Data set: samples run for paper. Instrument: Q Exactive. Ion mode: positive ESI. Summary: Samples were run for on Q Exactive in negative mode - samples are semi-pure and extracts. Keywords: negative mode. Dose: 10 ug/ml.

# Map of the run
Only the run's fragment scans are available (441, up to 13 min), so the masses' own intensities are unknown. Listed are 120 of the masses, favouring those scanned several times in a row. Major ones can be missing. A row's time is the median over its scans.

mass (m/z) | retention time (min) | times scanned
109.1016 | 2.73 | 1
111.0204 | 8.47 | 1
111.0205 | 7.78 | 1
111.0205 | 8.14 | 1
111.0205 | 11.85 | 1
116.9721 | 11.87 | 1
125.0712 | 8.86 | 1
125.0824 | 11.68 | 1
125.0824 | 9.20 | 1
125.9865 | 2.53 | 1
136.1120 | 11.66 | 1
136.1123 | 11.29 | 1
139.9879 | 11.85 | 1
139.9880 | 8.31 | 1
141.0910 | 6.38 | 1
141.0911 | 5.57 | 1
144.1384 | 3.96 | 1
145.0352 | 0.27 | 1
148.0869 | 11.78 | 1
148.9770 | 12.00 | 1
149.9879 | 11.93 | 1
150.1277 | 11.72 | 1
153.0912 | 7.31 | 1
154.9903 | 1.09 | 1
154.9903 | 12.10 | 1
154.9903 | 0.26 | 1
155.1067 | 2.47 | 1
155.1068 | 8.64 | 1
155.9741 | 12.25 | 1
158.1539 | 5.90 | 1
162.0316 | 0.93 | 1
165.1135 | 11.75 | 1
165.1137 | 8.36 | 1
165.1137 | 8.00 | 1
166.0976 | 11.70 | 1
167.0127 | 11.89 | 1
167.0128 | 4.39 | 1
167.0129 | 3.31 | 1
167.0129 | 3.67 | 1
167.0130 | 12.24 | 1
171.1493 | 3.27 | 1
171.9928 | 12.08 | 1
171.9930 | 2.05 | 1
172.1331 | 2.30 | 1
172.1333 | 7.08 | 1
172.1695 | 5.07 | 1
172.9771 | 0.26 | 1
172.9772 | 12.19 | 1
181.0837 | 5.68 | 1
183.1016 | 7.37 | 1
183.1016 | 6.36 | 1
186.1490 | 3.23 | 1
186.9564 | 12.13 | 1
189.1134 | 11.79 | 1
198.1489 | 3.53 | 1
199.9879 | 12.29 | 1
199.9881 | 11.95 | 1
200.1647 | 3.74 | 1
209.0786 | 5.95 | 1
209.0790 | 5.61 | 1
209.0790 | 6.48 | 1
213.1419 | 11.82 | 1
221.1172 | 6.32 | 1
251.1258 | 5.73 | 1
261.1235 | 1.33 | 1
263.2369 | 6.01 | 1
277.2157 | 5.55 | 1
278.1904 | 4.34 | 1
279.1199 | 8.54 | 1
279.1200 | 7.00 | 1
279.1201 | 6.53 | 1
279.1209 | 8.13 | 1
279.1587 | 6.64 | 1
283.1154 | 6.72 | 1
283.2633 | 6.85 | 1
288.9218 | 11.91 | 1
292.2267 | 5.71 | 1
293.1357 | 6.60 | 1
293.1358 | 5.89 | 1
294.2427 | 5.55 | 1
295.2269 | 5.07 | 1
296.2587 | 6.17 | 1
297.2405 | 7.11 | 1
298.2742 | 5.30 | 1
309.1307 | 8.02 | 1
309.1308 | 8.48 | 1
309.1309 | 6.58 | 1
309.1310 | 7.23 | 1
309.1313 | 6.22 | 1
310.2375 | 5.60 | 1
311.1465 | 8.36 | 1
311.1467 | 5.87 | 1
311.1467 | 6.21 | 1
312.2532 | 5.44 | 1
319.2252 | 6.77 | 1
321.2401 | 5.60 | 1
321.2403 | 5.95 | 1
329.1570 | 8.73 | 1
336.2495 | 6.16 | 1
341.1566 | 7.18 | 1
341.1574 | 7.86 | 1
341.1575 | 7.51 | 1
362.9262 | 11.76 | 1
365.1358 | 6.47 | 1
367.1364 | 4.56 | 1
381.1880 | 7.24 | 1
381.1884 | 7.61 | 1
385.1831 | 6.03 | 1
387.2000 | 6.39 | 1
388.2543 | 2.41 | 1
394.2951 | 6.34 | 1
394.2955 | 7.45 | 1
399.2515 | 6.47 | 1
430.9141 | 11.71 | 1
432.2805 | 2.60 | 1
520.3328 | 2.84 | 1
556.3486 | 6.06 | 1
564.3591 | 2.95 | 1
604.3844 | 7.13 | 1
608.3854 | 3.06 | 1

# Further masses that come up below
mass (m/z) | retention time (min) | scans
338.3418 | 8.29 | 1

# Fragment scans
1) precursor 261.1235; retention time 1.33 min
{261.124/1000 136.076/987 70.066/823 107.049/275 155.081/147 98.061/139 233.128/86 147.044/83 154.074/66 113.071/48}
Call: Level 2: cyclo(tyrosyl-prolyl) | C14H16N2O3 | [M+H]+ | O=C1C(Cc2ccc(O)cc2)N=C(O)C2CCCN12. Compound class: Organic acids and derivatives / Carboxylic acids and derivatives.
Peak assignments:
- 70.066 C4H8N+ pyrrolinium (proline/pyrrolidine immonium)
- 98.061 C5H8NO+
- 107.049 C7H7O+ hydroxybenzyl
- 113.071 C5H9N2O+
- 136.076 C8H10NO+ tyrosine immonium
- 147.044 C9H7O2+
- 155.081 C7H11N2O2+
- 261.124 C14H17N2O3+ precursor

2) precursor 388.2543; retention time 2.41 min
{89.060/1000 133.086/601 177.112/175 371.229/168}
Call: Best structure, with high confidence: Octaethylene glycol, OCCOCCOCCOCCOCCOCCOCCOCCO (C16H34O9, [M+NH4]+). Class: Organooxygen compounds.
Possible structures for C16H34O9 [M+NH4]+ (probability):
- Octaethylene glycol, OCCOCCOCCOCCOCCOCCOCCOCCO 0.90
- not listed 0.10
Peak assignments:
- 89.060 C4H9O2+
- 133.086 C6H13O3+
- 177.112 C8H17O4+
- 371.229 C16H35O9+ loss of NH3

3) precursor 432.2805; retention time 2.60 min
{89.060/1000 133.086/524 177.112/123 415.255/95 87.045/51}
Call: [M+NH4]+ of C18H38O10, probably Nonaethylene glycol, OCCOCCOCCOCCOCCOCCOCCOCCOCCO. Class: Organooxygen compounds.
Possible structures for C18H38O10 [M+NH4]+ (probability):
- Nonaethylene glycol, OCCOCCOCCOCCOCCOCCOCCOCCOCCO 0.88
- not listed 0.12
Peak assignments:
- 87.045 C4H7O2+
- 89.060 C4H9O2+
- 133.086 C6H13O3+
- 177.112 C8H17O4+
- 415.255 C18H39O10+ loss of NH3

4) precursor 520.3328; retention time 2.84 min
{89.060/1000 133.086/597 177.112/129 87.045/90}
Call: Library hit: undecaethylene glycol; C22H46O12; [M+NH4]+; OCCOCCOCCOCCOCCOCCOCCOCCOCCOCCOCCO. (Organic oxygen compounds / Organooxygen compounds).
Peak assignments:
- 87.045 C4H7O2+
- 89.060 C4H9O2+
- 133.086 C6H13O3+
- 177.112 C8H17O4+

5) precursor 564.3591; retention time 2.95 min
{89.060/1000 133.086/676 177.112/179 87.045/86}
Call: [M+NH4]+ of C24H50O13. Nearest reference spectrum dodecaethylene glycol, OCCOCCOCCOCCOCCOCCOCCOCCOCCOCCOCCOCCO; the fit is partial, so an isomer is as likely. Compound class: Organic oxygen compounds > Organooxygen compounds.
Peak assignments:
- 87.045 C4H7O2+
- 89.060 C4H9O2+
- 133.086 C6H13O3+
- 177.112 C8H17O4+

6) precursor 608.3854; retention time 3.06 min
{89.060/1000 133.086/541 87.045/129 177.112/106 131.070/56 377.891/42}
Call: Best structure, with high confidence: HO-PEG13-OH, OCCOCCOCCOCCOCCOCCOCCOCCOCCOCCOCCOCCOCCO (C26H54O14, [M+NH4]+). Class: Organooxygen compounds.
Possible structures for C26H54O14 [M+NH4]+ (probability):
- HO-PEG13-OH, OCCOCCOCCOCCOCCOCCOCCOCCOCCOCCOCCOCCOCCO 0.97
- not listed 0.03
Peak assignments:
- 87.045 C4H7O2+
- 89.060 C4H9O2+
- 131.070 C6H11O3+
- 133.086 C6H13O3+
- 177.112 C8H17O4+

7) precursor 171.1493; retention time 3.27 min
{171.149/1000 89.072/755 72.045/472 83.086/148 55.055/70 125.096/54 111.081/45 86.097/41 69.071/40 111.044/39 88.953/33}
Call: Tentatively 3-Cyclohexyl-1,1-dimethylurea, CN(C)C(=O)NC1CCCCC1 (C9H18N2O, [M+H]+).
Possible structures for C9H18N2O [M+H]+ (probability):
- 3-Cyclohexyl-1,1-dimethylurea, CN(C)C(=O)NC1CCCCC1 0.55
- not listed 0.45
Peak assignments:
- 55.055 C4H7+
- 69.071 C5H9+
- 72.045 C3H6NO+ loss of C6H13N
- 83.086 C6H11+ loss of C3H8N2O
- 86.097 C5H12N+ loss of C4H7NO
- 89.072 C3H9N2O+ loss of C6H10
- 111.081 C7H11O+ loss of C2H8N2
- 125.096 C8H13O+ loss of CH6N2
- 171.149 C9H19N2O+ precursor

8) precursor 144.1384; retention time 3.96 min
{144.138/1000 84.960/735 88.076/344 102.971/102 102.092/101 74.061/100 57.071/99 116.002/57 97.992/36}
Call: C8H18NO+; most likely C8H17NO as [M+H]+. No structure assigned.

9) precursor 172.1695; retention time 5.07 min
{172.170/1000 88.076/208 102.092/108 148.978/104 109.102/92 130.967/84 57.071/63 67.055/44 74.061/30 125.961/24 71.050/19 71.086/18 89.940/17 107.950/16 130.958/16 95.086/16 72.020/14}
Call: C10H22NO+; most likely C10H21NO as [M+H]+. No structure assigned.
Possible structures for C10H21NO [M+H]+ (probability):
- Decanamide, CCCCCCCCCC(N)=O 0.19
- N,N-Dimethyloctanamide, CCCCCCCC(=O)N(C)C 0.08
- not listed 0.73
Peak assignments:
- 57.071 C4H9+
- 67.055 C5H7+
- 71.050 C4H7O+
- 71.086 C5H11+
- 74.061 C3H8NO+ loss of C7H14
- 88.076 C4H10NO+ loss of C6H12
- 95.086 C7H11+
- 102.092 C5H12NO+ loss of C5H10
- 109.102 C8H13+
- 172.170 C10H22NO+ precursor

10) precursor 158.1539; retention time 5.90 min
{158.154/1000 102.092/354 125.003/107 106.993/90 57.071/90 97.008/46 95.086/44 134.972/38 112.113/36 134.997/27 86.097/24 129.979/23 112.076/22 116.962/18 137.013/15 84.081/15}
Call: C9H20NO+; most likely C9H19NO as [M+H]+. No structure assigned.
Peak assignments:
- 57.071 C4H9+
- 84.081 C5H10N+ loss of C4H10O
- 86.097 C5H12N+ loss of C4H8O
- 95.086 C7H11+
- 102.092 C5H12NO+ loss of C4H8
- 112.113 C7H14N+ loss of C2H6O
- 158.154 C9H20NO+ precursor

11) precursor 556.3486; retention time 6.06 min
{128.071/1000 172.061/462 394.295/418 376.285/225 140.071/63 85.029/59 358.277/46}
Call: C29H50NO9+; most likely C29H49NO9 as [M+H]+. No structure assigned.
Peak assignments:
- 85.029 C4H5O2+
- 128.071 C6H10NO2+
- 140.071 C7H10NO2+
- 172.061 C7H10NO4+
- 358.277 C23H36NO2+
- 376.285 C23H38NO3+
- 394.295 C23H40NO4+

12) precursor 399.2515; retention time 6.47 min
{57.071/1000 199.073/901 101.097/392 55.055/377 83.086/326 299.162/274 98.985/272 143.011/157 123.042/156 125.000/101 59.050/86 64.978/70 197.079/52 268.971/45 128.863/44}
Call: Best structure, with high confidence: Tri(butoxyethyl)phosphate, CCCCOCCOP(=O)(OCCOCCCC)OCCOCCCC (C18H39O7P, [M+H]+). Class: Organic phosphoric acids and derivatives.
Possible structures for C18H39O7P [M+H]+ (probability):
- Tri(butoxyethyl)phosphate, CCCCOCCOP(=O)(OCCOCCCC)OCCOCCCC 0.97
- not listed 0.03
Peak assignments:
- 55.055 C4H7+
- 57.071 C4H9+
- 59.050 C3H7O+
- 83.086 C6H11+
- 98.985 H4O4P+
- 101.097 C6H13O+
- 125.000 C2H6O4P+
- 143.011 C2H8O5P+
- 199.073 C6H16O5P+
- 299.162 C12H28O6P+

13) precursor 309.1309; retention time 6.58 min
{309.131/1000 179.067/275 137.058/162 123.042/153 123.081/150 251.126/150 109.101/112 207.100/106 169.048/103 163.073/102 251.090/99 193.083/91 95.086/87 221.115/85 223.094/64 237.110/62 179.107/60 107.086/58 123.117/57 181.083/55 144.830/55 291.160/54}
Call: C14H22NaO6+; most likely C14H22O6 as [M+Na]+. No structure assigned.
Peak assignments:
- 95.086 C7H11+
- 107.086 C8H11+
- 109.101 C8H13+
- 123.042 C5H8NaO2+
- 123.081 C8H11O+
- 123.117 C9H15+
- 137.058 C6H10NaO2+
- 163.073 C8H12NaO2+
- 169.048 C6H10NaO4+
- 179.107 C11H15O2+
- 207.100 C10H16NaO3+
- 221.115 C11H18NaO3+ loss of C3H4O3
- 223.094 C10H16NaO4+ loss of C4H6O2
- 237.110 C11H18NaO4+ loss of C3H4O2
- 251.090 C11H16NaO5+ loss of C3H6O
- 251.126 C12H20NaO4+ loss of C2H2O2
- 309.131 C14H22NaO6+ precursor

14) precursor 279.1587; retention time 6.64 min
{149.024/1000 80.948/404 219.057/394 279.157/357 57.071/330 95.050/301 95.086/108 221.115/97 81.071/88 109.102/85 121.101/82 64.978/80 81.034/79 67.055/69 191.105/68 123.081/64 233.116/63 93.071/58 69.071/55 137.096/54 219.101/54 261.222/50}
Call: C16H23O4+; most likely C16H22O4 as [M+H]+. No structure assigned. Class: Benzene and substituted derivatives.
Possible structures for C16H22O4 [M+H]+ (probability):
- Dibutyl phthalate, CCCCOC(=O)c1ccccc1C(=O)OCCCC 0.26
- Diisobutyl phthalate, CC(C)COC(=O)c1ccccc1C(=O)OCC(C)C 0.15
- O=C1CCC2(CC1)OOC1(O2)C2CC3CC(C2)CC1C3 0.07
- not listed 0.52
Peak assignments:
- 57.071 C4H9+
- 67.055 C5H7+
- 69.071 C5H9+
- 81.034 C5H5O+
- 81.071 C6H9+
- 93.071 C7H9+
- 95.050 C6H7O+
- 95.086 C7H11+
- 109.102 C8H13+
- 121.101 C9H13+
- 123.081 C8H11O+
- 137.096 C9H13O+
- 149.024 C8H5O3+
- 279.157 C16H23O4+ precursor

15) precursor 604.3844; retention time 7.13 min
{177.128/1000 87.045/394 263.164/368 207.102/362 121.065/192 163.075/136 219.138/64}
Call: [M+NH4]+ of C34H50O8, probably Cc1cc(CCC(=O)OCCOCCOCCOC(=O)CCc2cc(C)c(O)c(C(C)(C)C)c2)cc(C(C)(C)C)c1O. Class: Benzene and substituted derivatives.
Possible structures for C34H50O8 [M+NH4]+ (probability):
- Cc1cc(CCC(=O)OCCOCCOCCOC(=O)CCc2cc(C)c(O)c(C(C)(C)C)c2)cc(C(C)(C)C)c1O 0.85
- not listed 0.15
Peak assignments:
- 87.045 C4H7O2+
- 121.065 C8H9O+
- 163.075 C10H11O2+
- 177.128 C12H17O+
- 207.102 C12H15O3+
- 219.138 C14H19O2+
- 263.164 C16H23O3+

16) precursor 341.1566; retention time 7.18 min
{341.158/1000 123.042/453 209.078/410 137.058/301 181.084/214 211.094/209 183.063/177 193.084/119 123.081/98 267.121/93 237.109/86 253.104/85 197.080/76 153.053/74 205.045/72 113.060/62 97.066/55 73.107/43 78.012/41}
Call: C15H26NaO7+; most likely C15H26O7 as [M+Na]+. No structure assigned.
Peak assignments:
- 97.066 C6H9O+
- 113.060 C6H9O2+
- 123.042 C5H8NaO2+
- 123.081 C8H11O+
- 137.058 C6H10NaO2+
- 153.053 C6H10NaO3+
- 181.084 C8H14NaO3+
- 183.063 C7H12NaO4+
- 193.084 C9H14NaO3+
- 197.080 C8H14NaO4+
- 211.094 C9H16NaO4+
- 267.121 C12H20NaO5+ loss of C3H6O2
- 341.158 C15H26NaO7+ precursor

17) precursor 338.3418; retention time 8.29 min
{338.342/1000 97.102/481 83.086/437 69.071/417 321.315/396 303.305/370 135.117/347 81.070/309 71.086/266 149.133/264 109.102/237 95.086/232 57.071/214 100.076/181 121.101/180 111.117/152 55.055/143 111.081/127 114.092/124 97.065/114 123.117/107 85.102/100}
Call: Lipid FA 22:1 amide (C22H43NO, [M+H]+), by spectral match. Class: fatty acid amide.
Peak assignments:
- 55.055 C4H7+
- 57.071 C4H9+
- 69.071 C5H9+
- 71.086 C5H11+
- 81.070 C6H9+
- 83.086 C6H11+
- 85.102 C6H13+
- 95.086 C7H11+
- 97.065 C6H9O+
- 97.102 C7H13+
- 100.076 C5H10NO+
- 109.102 C8H13+
- 111.081 C7H11O+
- 111.117 C8H15+
- 114.092 C6H12NO+
- 121.101 C9H13+
- 123.117 C9H15+
- 135.117 C10H15+
- 149.133 C11H17+
- 303.305 C22H39+ loss of H2O + NH3
- 321.315 C22H41O+ loss of NH3
- 338.342 C22H44NO+ precursor

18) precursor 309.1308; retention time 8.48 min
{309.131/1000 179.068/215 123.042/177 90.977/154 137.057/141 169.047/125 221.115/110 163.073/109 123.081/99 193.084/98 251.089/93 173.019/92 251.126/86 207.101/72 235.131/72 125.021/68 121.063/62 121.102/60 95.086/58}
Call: C14H22NaO6+; most likely C14H22O6 as [M+Na]+. No structure assigned.
Peak assignments:
- 95.086 C7H11+
- 121.063 C6H10NaO+
- 121.102 C9H13+
- 123.042 C5H8NaO2+
- 123.081 C8H11O+
- 125.021 C4H6NaO3+
- 137.057 C6H10NaO2+
- 163.073 C8H12NaO2+
- 169.047 C6H10NaO4+
- 179.068 C8H12NaO3+
- 193.084 C9H14NaO3+
- 207.101 C10H16NaO3+
- 221.115 C11H18NaO3+ loss of C3H4O3
- 235.131 C12H20NaO3+ loss of C2H2O3
- 251.089 C11H16NaO5+ loss of C3H6O
- 251.126 C12H20NaO4+ loss of C2H2O2
- 309.131 C14H22NaO6+ precursor

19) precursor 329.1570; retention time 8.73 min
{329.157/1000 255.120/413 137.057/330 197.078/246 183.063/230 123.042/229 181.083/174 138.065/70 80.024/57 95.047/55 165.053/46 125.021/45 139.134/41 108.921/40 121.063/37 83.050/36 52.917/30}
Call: C14H26NaO7+; most likely C14H26O7 as [M+Na]+. No structure assigned.
Peak assignments:
- 83.050 C5H7O+
- 95.047 C4H8NaO+
- 121.063 C6H10NaO+
- 123.042 C5H8NaO2+
- 125.021 C4H6NaO3+
- 137.057 C6H10NaO2+
- 165.053 C7H10NaO3+
- 181.083 C8H14NaO3+
- 183.063 C7H12NaO4+
- 197.078 C8H14NaO4+
- 329.157 C14H26NaO7+ precursor

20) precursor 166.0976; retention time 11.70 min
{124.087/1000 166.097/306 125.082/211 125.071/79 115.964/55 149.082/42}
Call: C8H12N3O+; most likely C8H11N3O as [M+H]+. No structure assigned.
Possible structures for C8H11N3O [M+H]+ (probability):
- N-(2,5-dimethylpyrimidin-4-yl)acetamide, CC(=O)Nc1nc(C)ncc1C (in silico) 0.09
- CC(=O)Nc1cnc(C)nc1C (in silico) 0.04
- CC(=O)Nc1nc(C)cnc1C (in silico) 0.04
- not listed 0.83
Peak assignments:
- 124.087 C6H10N3+ loss of C2H2O
- 125.071 C6H9N2O+ loss of C2H3N
- 166.097 C8H12N3O+ precursor

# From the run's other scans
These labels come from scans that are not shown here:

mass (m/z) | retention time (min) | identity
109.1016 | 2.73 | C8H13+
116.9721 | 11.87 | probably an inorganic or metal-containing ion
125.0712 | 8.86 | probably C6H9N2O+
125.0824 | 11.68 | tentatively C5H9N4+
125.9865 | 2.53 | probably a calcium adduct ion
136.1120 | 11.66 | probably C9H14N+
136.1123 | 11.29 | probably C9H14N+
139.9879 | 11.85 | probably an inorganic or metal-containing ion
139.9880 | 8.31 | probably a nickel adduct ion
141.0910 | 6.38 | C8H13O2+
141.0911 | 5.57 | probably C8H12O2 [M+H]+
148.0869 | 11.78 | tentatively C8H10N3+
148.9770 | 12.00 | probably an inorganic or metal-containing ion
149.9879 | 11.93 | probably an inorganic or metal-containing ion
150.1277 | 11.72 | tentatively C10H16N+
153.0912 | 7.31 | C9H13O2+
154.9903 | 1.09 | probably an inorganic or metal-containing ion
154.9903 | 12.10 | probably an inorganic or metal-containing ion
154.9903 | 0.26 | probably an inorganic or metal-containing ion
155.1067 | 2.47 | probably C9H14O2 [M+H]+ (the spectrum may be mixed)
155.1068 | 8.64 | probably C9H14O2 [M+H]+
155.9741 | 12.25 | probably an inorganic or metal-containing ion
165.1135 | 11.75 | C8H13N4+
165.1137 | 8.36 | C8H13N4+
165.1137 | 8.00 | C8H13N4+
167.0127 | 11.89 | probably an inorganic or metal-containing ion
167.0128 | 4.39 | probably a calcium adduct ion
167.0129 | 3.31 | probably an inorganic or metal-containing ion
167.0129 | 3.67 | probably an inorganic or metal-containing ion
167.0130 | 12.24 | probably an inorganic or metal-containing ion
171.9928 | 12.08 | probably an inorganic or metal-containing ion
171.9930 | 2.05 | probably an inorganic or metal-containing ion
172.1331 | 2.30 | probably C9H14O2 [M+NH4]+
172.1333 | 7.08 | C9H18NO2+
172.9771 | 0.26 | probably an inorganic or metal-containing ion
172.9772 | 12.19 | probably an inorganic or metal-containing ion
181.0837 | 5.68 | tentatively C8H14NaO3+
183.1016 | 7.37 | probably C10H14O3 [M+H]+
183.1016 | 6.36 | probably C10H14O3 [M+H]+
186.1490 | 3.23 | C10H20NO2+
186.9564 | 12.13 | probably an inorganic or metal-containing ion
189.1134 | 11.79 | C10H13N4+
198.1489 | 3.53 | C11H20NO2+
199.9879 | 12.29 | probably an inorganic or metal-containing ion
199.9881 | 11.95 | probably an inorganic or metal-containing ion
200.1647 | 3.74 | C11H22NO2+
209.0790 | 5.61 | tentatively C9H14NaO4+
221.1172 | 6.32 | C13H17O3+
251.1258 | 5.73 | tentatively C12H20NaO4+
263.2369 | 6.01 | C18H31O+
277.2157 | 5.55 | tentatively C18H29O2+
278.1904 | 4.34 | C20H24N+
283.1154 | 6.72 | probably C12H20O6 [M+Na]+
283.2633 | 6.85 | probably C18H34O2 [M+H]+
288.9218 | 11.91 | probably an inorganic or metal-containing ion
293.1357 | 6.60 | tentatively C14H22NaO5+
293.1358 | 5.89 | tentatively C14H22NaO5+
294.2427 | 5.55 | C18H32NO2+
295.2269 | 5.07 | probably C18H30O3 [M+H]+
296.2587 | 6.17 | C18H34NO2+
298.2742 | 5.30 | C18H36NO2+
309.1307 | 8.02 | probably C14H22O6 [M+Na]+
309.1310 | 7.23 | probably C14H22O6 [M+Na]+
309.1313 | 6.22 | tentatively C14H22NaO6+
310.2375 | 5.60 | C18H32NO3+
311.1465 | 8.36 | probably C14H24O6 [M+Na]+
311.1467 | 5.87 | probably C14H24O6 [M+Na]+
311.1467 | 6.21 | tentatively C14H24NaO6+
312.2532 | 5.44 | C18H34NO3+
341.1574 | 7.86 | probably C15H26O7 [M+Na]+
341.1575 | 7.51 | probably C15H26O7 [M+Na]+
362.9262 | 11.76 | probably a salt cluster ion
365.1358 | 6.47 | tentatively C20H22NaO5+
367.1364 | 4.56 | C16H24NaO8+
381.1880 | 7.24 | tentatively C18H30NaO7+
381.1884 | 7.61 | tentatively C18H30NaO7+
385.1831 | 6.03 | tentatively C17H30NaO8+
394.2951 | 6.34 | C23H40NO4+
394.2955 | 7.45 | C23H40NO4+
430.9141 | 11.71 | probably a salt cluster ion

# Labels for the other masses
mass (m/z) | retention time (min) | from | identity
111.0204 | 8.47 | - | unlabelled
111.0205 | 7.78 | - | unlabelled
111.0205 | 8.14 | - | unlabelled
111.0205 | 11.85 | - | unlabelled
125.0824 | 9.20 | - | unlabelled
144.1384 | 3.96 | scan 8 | probably C8H17NO [M+H]+
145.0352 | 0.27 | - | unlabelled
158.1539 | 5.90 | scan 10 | probably C9H19NO [M+H]+
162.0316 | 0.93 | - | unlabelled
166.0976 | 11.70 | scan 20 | probably C8H11N3O [M+H]+
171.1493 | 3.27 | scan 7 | tentatively 3-Cyclohexyl-1,1-dimethylurea, C9H18N2O [M+H]+
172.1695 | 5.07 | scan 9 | probably C10H21NO [M+H]+
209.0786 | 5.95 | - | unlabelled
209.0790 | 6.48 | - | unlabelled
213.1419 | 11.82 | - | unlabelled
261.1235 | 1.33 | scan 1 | putatively cyclo(tyrosyl-prolyl), C14H16N2O3 [M+H]+
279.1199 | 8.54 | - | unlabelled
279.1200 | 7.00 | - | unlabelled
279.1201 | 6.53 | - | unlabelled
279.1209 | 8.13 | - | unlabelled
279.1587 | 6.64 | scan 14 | probably C16H22O4 [M+H]+
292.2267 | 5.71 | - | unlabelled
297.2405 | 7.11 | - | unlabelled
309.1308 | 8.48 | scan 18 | probably C14H22O6 [M+Na]+
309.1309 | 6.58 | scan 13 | probably C14H22O6 [M+Na]+
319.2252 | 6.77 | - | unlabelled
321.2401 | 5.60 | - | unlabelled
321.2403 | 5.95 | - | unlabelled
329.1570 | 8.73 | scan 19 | probably C14H26O7 [M+Na]+
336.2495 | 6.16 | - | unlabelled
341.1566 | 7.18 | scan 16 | probably C15H26O7 [M+Na]+
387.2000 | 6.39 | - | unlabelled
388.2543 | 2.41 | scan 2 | Octaethylene glycol, C16H34O9 [M+NH4]+, usually a lab contaminant
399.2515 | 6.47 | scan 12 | Tri(butoxyethyl)phosphate, C18H39O7P [M+H]+, usually a lab contaminant
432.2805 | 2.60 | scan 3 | likely Nonaethylene glycol, C18H38O10 [M+NH4]+, usually a lab contaminant
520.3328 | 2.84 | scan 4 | putatively undecaethylene glycol, C22H46O12 [M+NH4]+, usually a lab contaminant
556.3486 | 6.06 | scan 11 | probably C29H49NO9 [M+H]+
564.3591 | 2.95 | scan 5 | tentatively dodecaethylene glycol or an isomer, C24H50O13 [M+NH4]+, usually a lab contaminant
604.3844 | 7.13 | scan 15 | likely Cc1cc(CCC(=O)OCCOCCOCCOC(=O)CCc2cc(C)c(O)c(C(C)(C)C)c2)cc(C(C)(C)C)c1O, C34H50O8 [M+NH4]+, usually a lab contaminant
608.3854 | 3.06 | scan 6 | HO-PEG13-OH, C26H54O14 [M+NH4]+, usually a lab contaminant
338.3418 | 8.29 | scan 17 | putatively FA 22:1 amide, C22H43NO [M+H]+, usually a lab contaminant

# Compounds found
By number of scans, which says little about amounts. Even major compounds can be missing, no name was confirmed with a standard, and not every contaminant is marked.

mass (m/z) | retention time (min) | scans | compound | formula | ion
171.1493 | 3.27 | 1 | tentatively 3-Cyclohexyl-1,1-dimethylurea | C9H18N2O | [M+H]+
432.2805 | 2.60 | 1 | likely Nonaethylene glycol, usually a lab contaminant | C18H38O10 | [M+NH4]+
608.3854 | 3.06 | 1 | HO-PEG13-OH, usually a lab contaminant | C26H54O14 | [M+NH4]+
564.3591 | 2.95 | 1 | tentatively dodecaethylene glycol or an isomer, usually a lab contaminant | C24H50O13 | [M+NH4]+
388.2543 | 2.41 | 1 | Octaethylene glycol, usually a lab contaminant | C16H34O9 | [M+NH4]+
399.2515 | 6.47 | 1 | Tri(butoxyethyl)phosphate, usually a lab contaminant | C18H39O7P | [M+H]+
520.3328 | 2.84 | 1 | putatively undecaethylene glycol, usually a lab contaminant | C22H46O12 | [M+NH4]+
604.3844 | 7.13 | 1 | likely Cc1cc(CCC(=O)OCCOCCOCCOC(=O)CCc2cc(C)c(O)c(C(C)(C)C)c2)cc(C(C)(C)C)c1O, usually a lab contaminant | C34H50O8 | [M+NH4]+
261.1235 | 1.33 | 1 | putatively cyclo(tyrosyl-prolyl) | C14H16N2O3 | [M+H]+
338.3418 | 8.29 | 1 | putatively FA 22:1 amide, usually a lab contaminant | C22H43NO | [M+H]+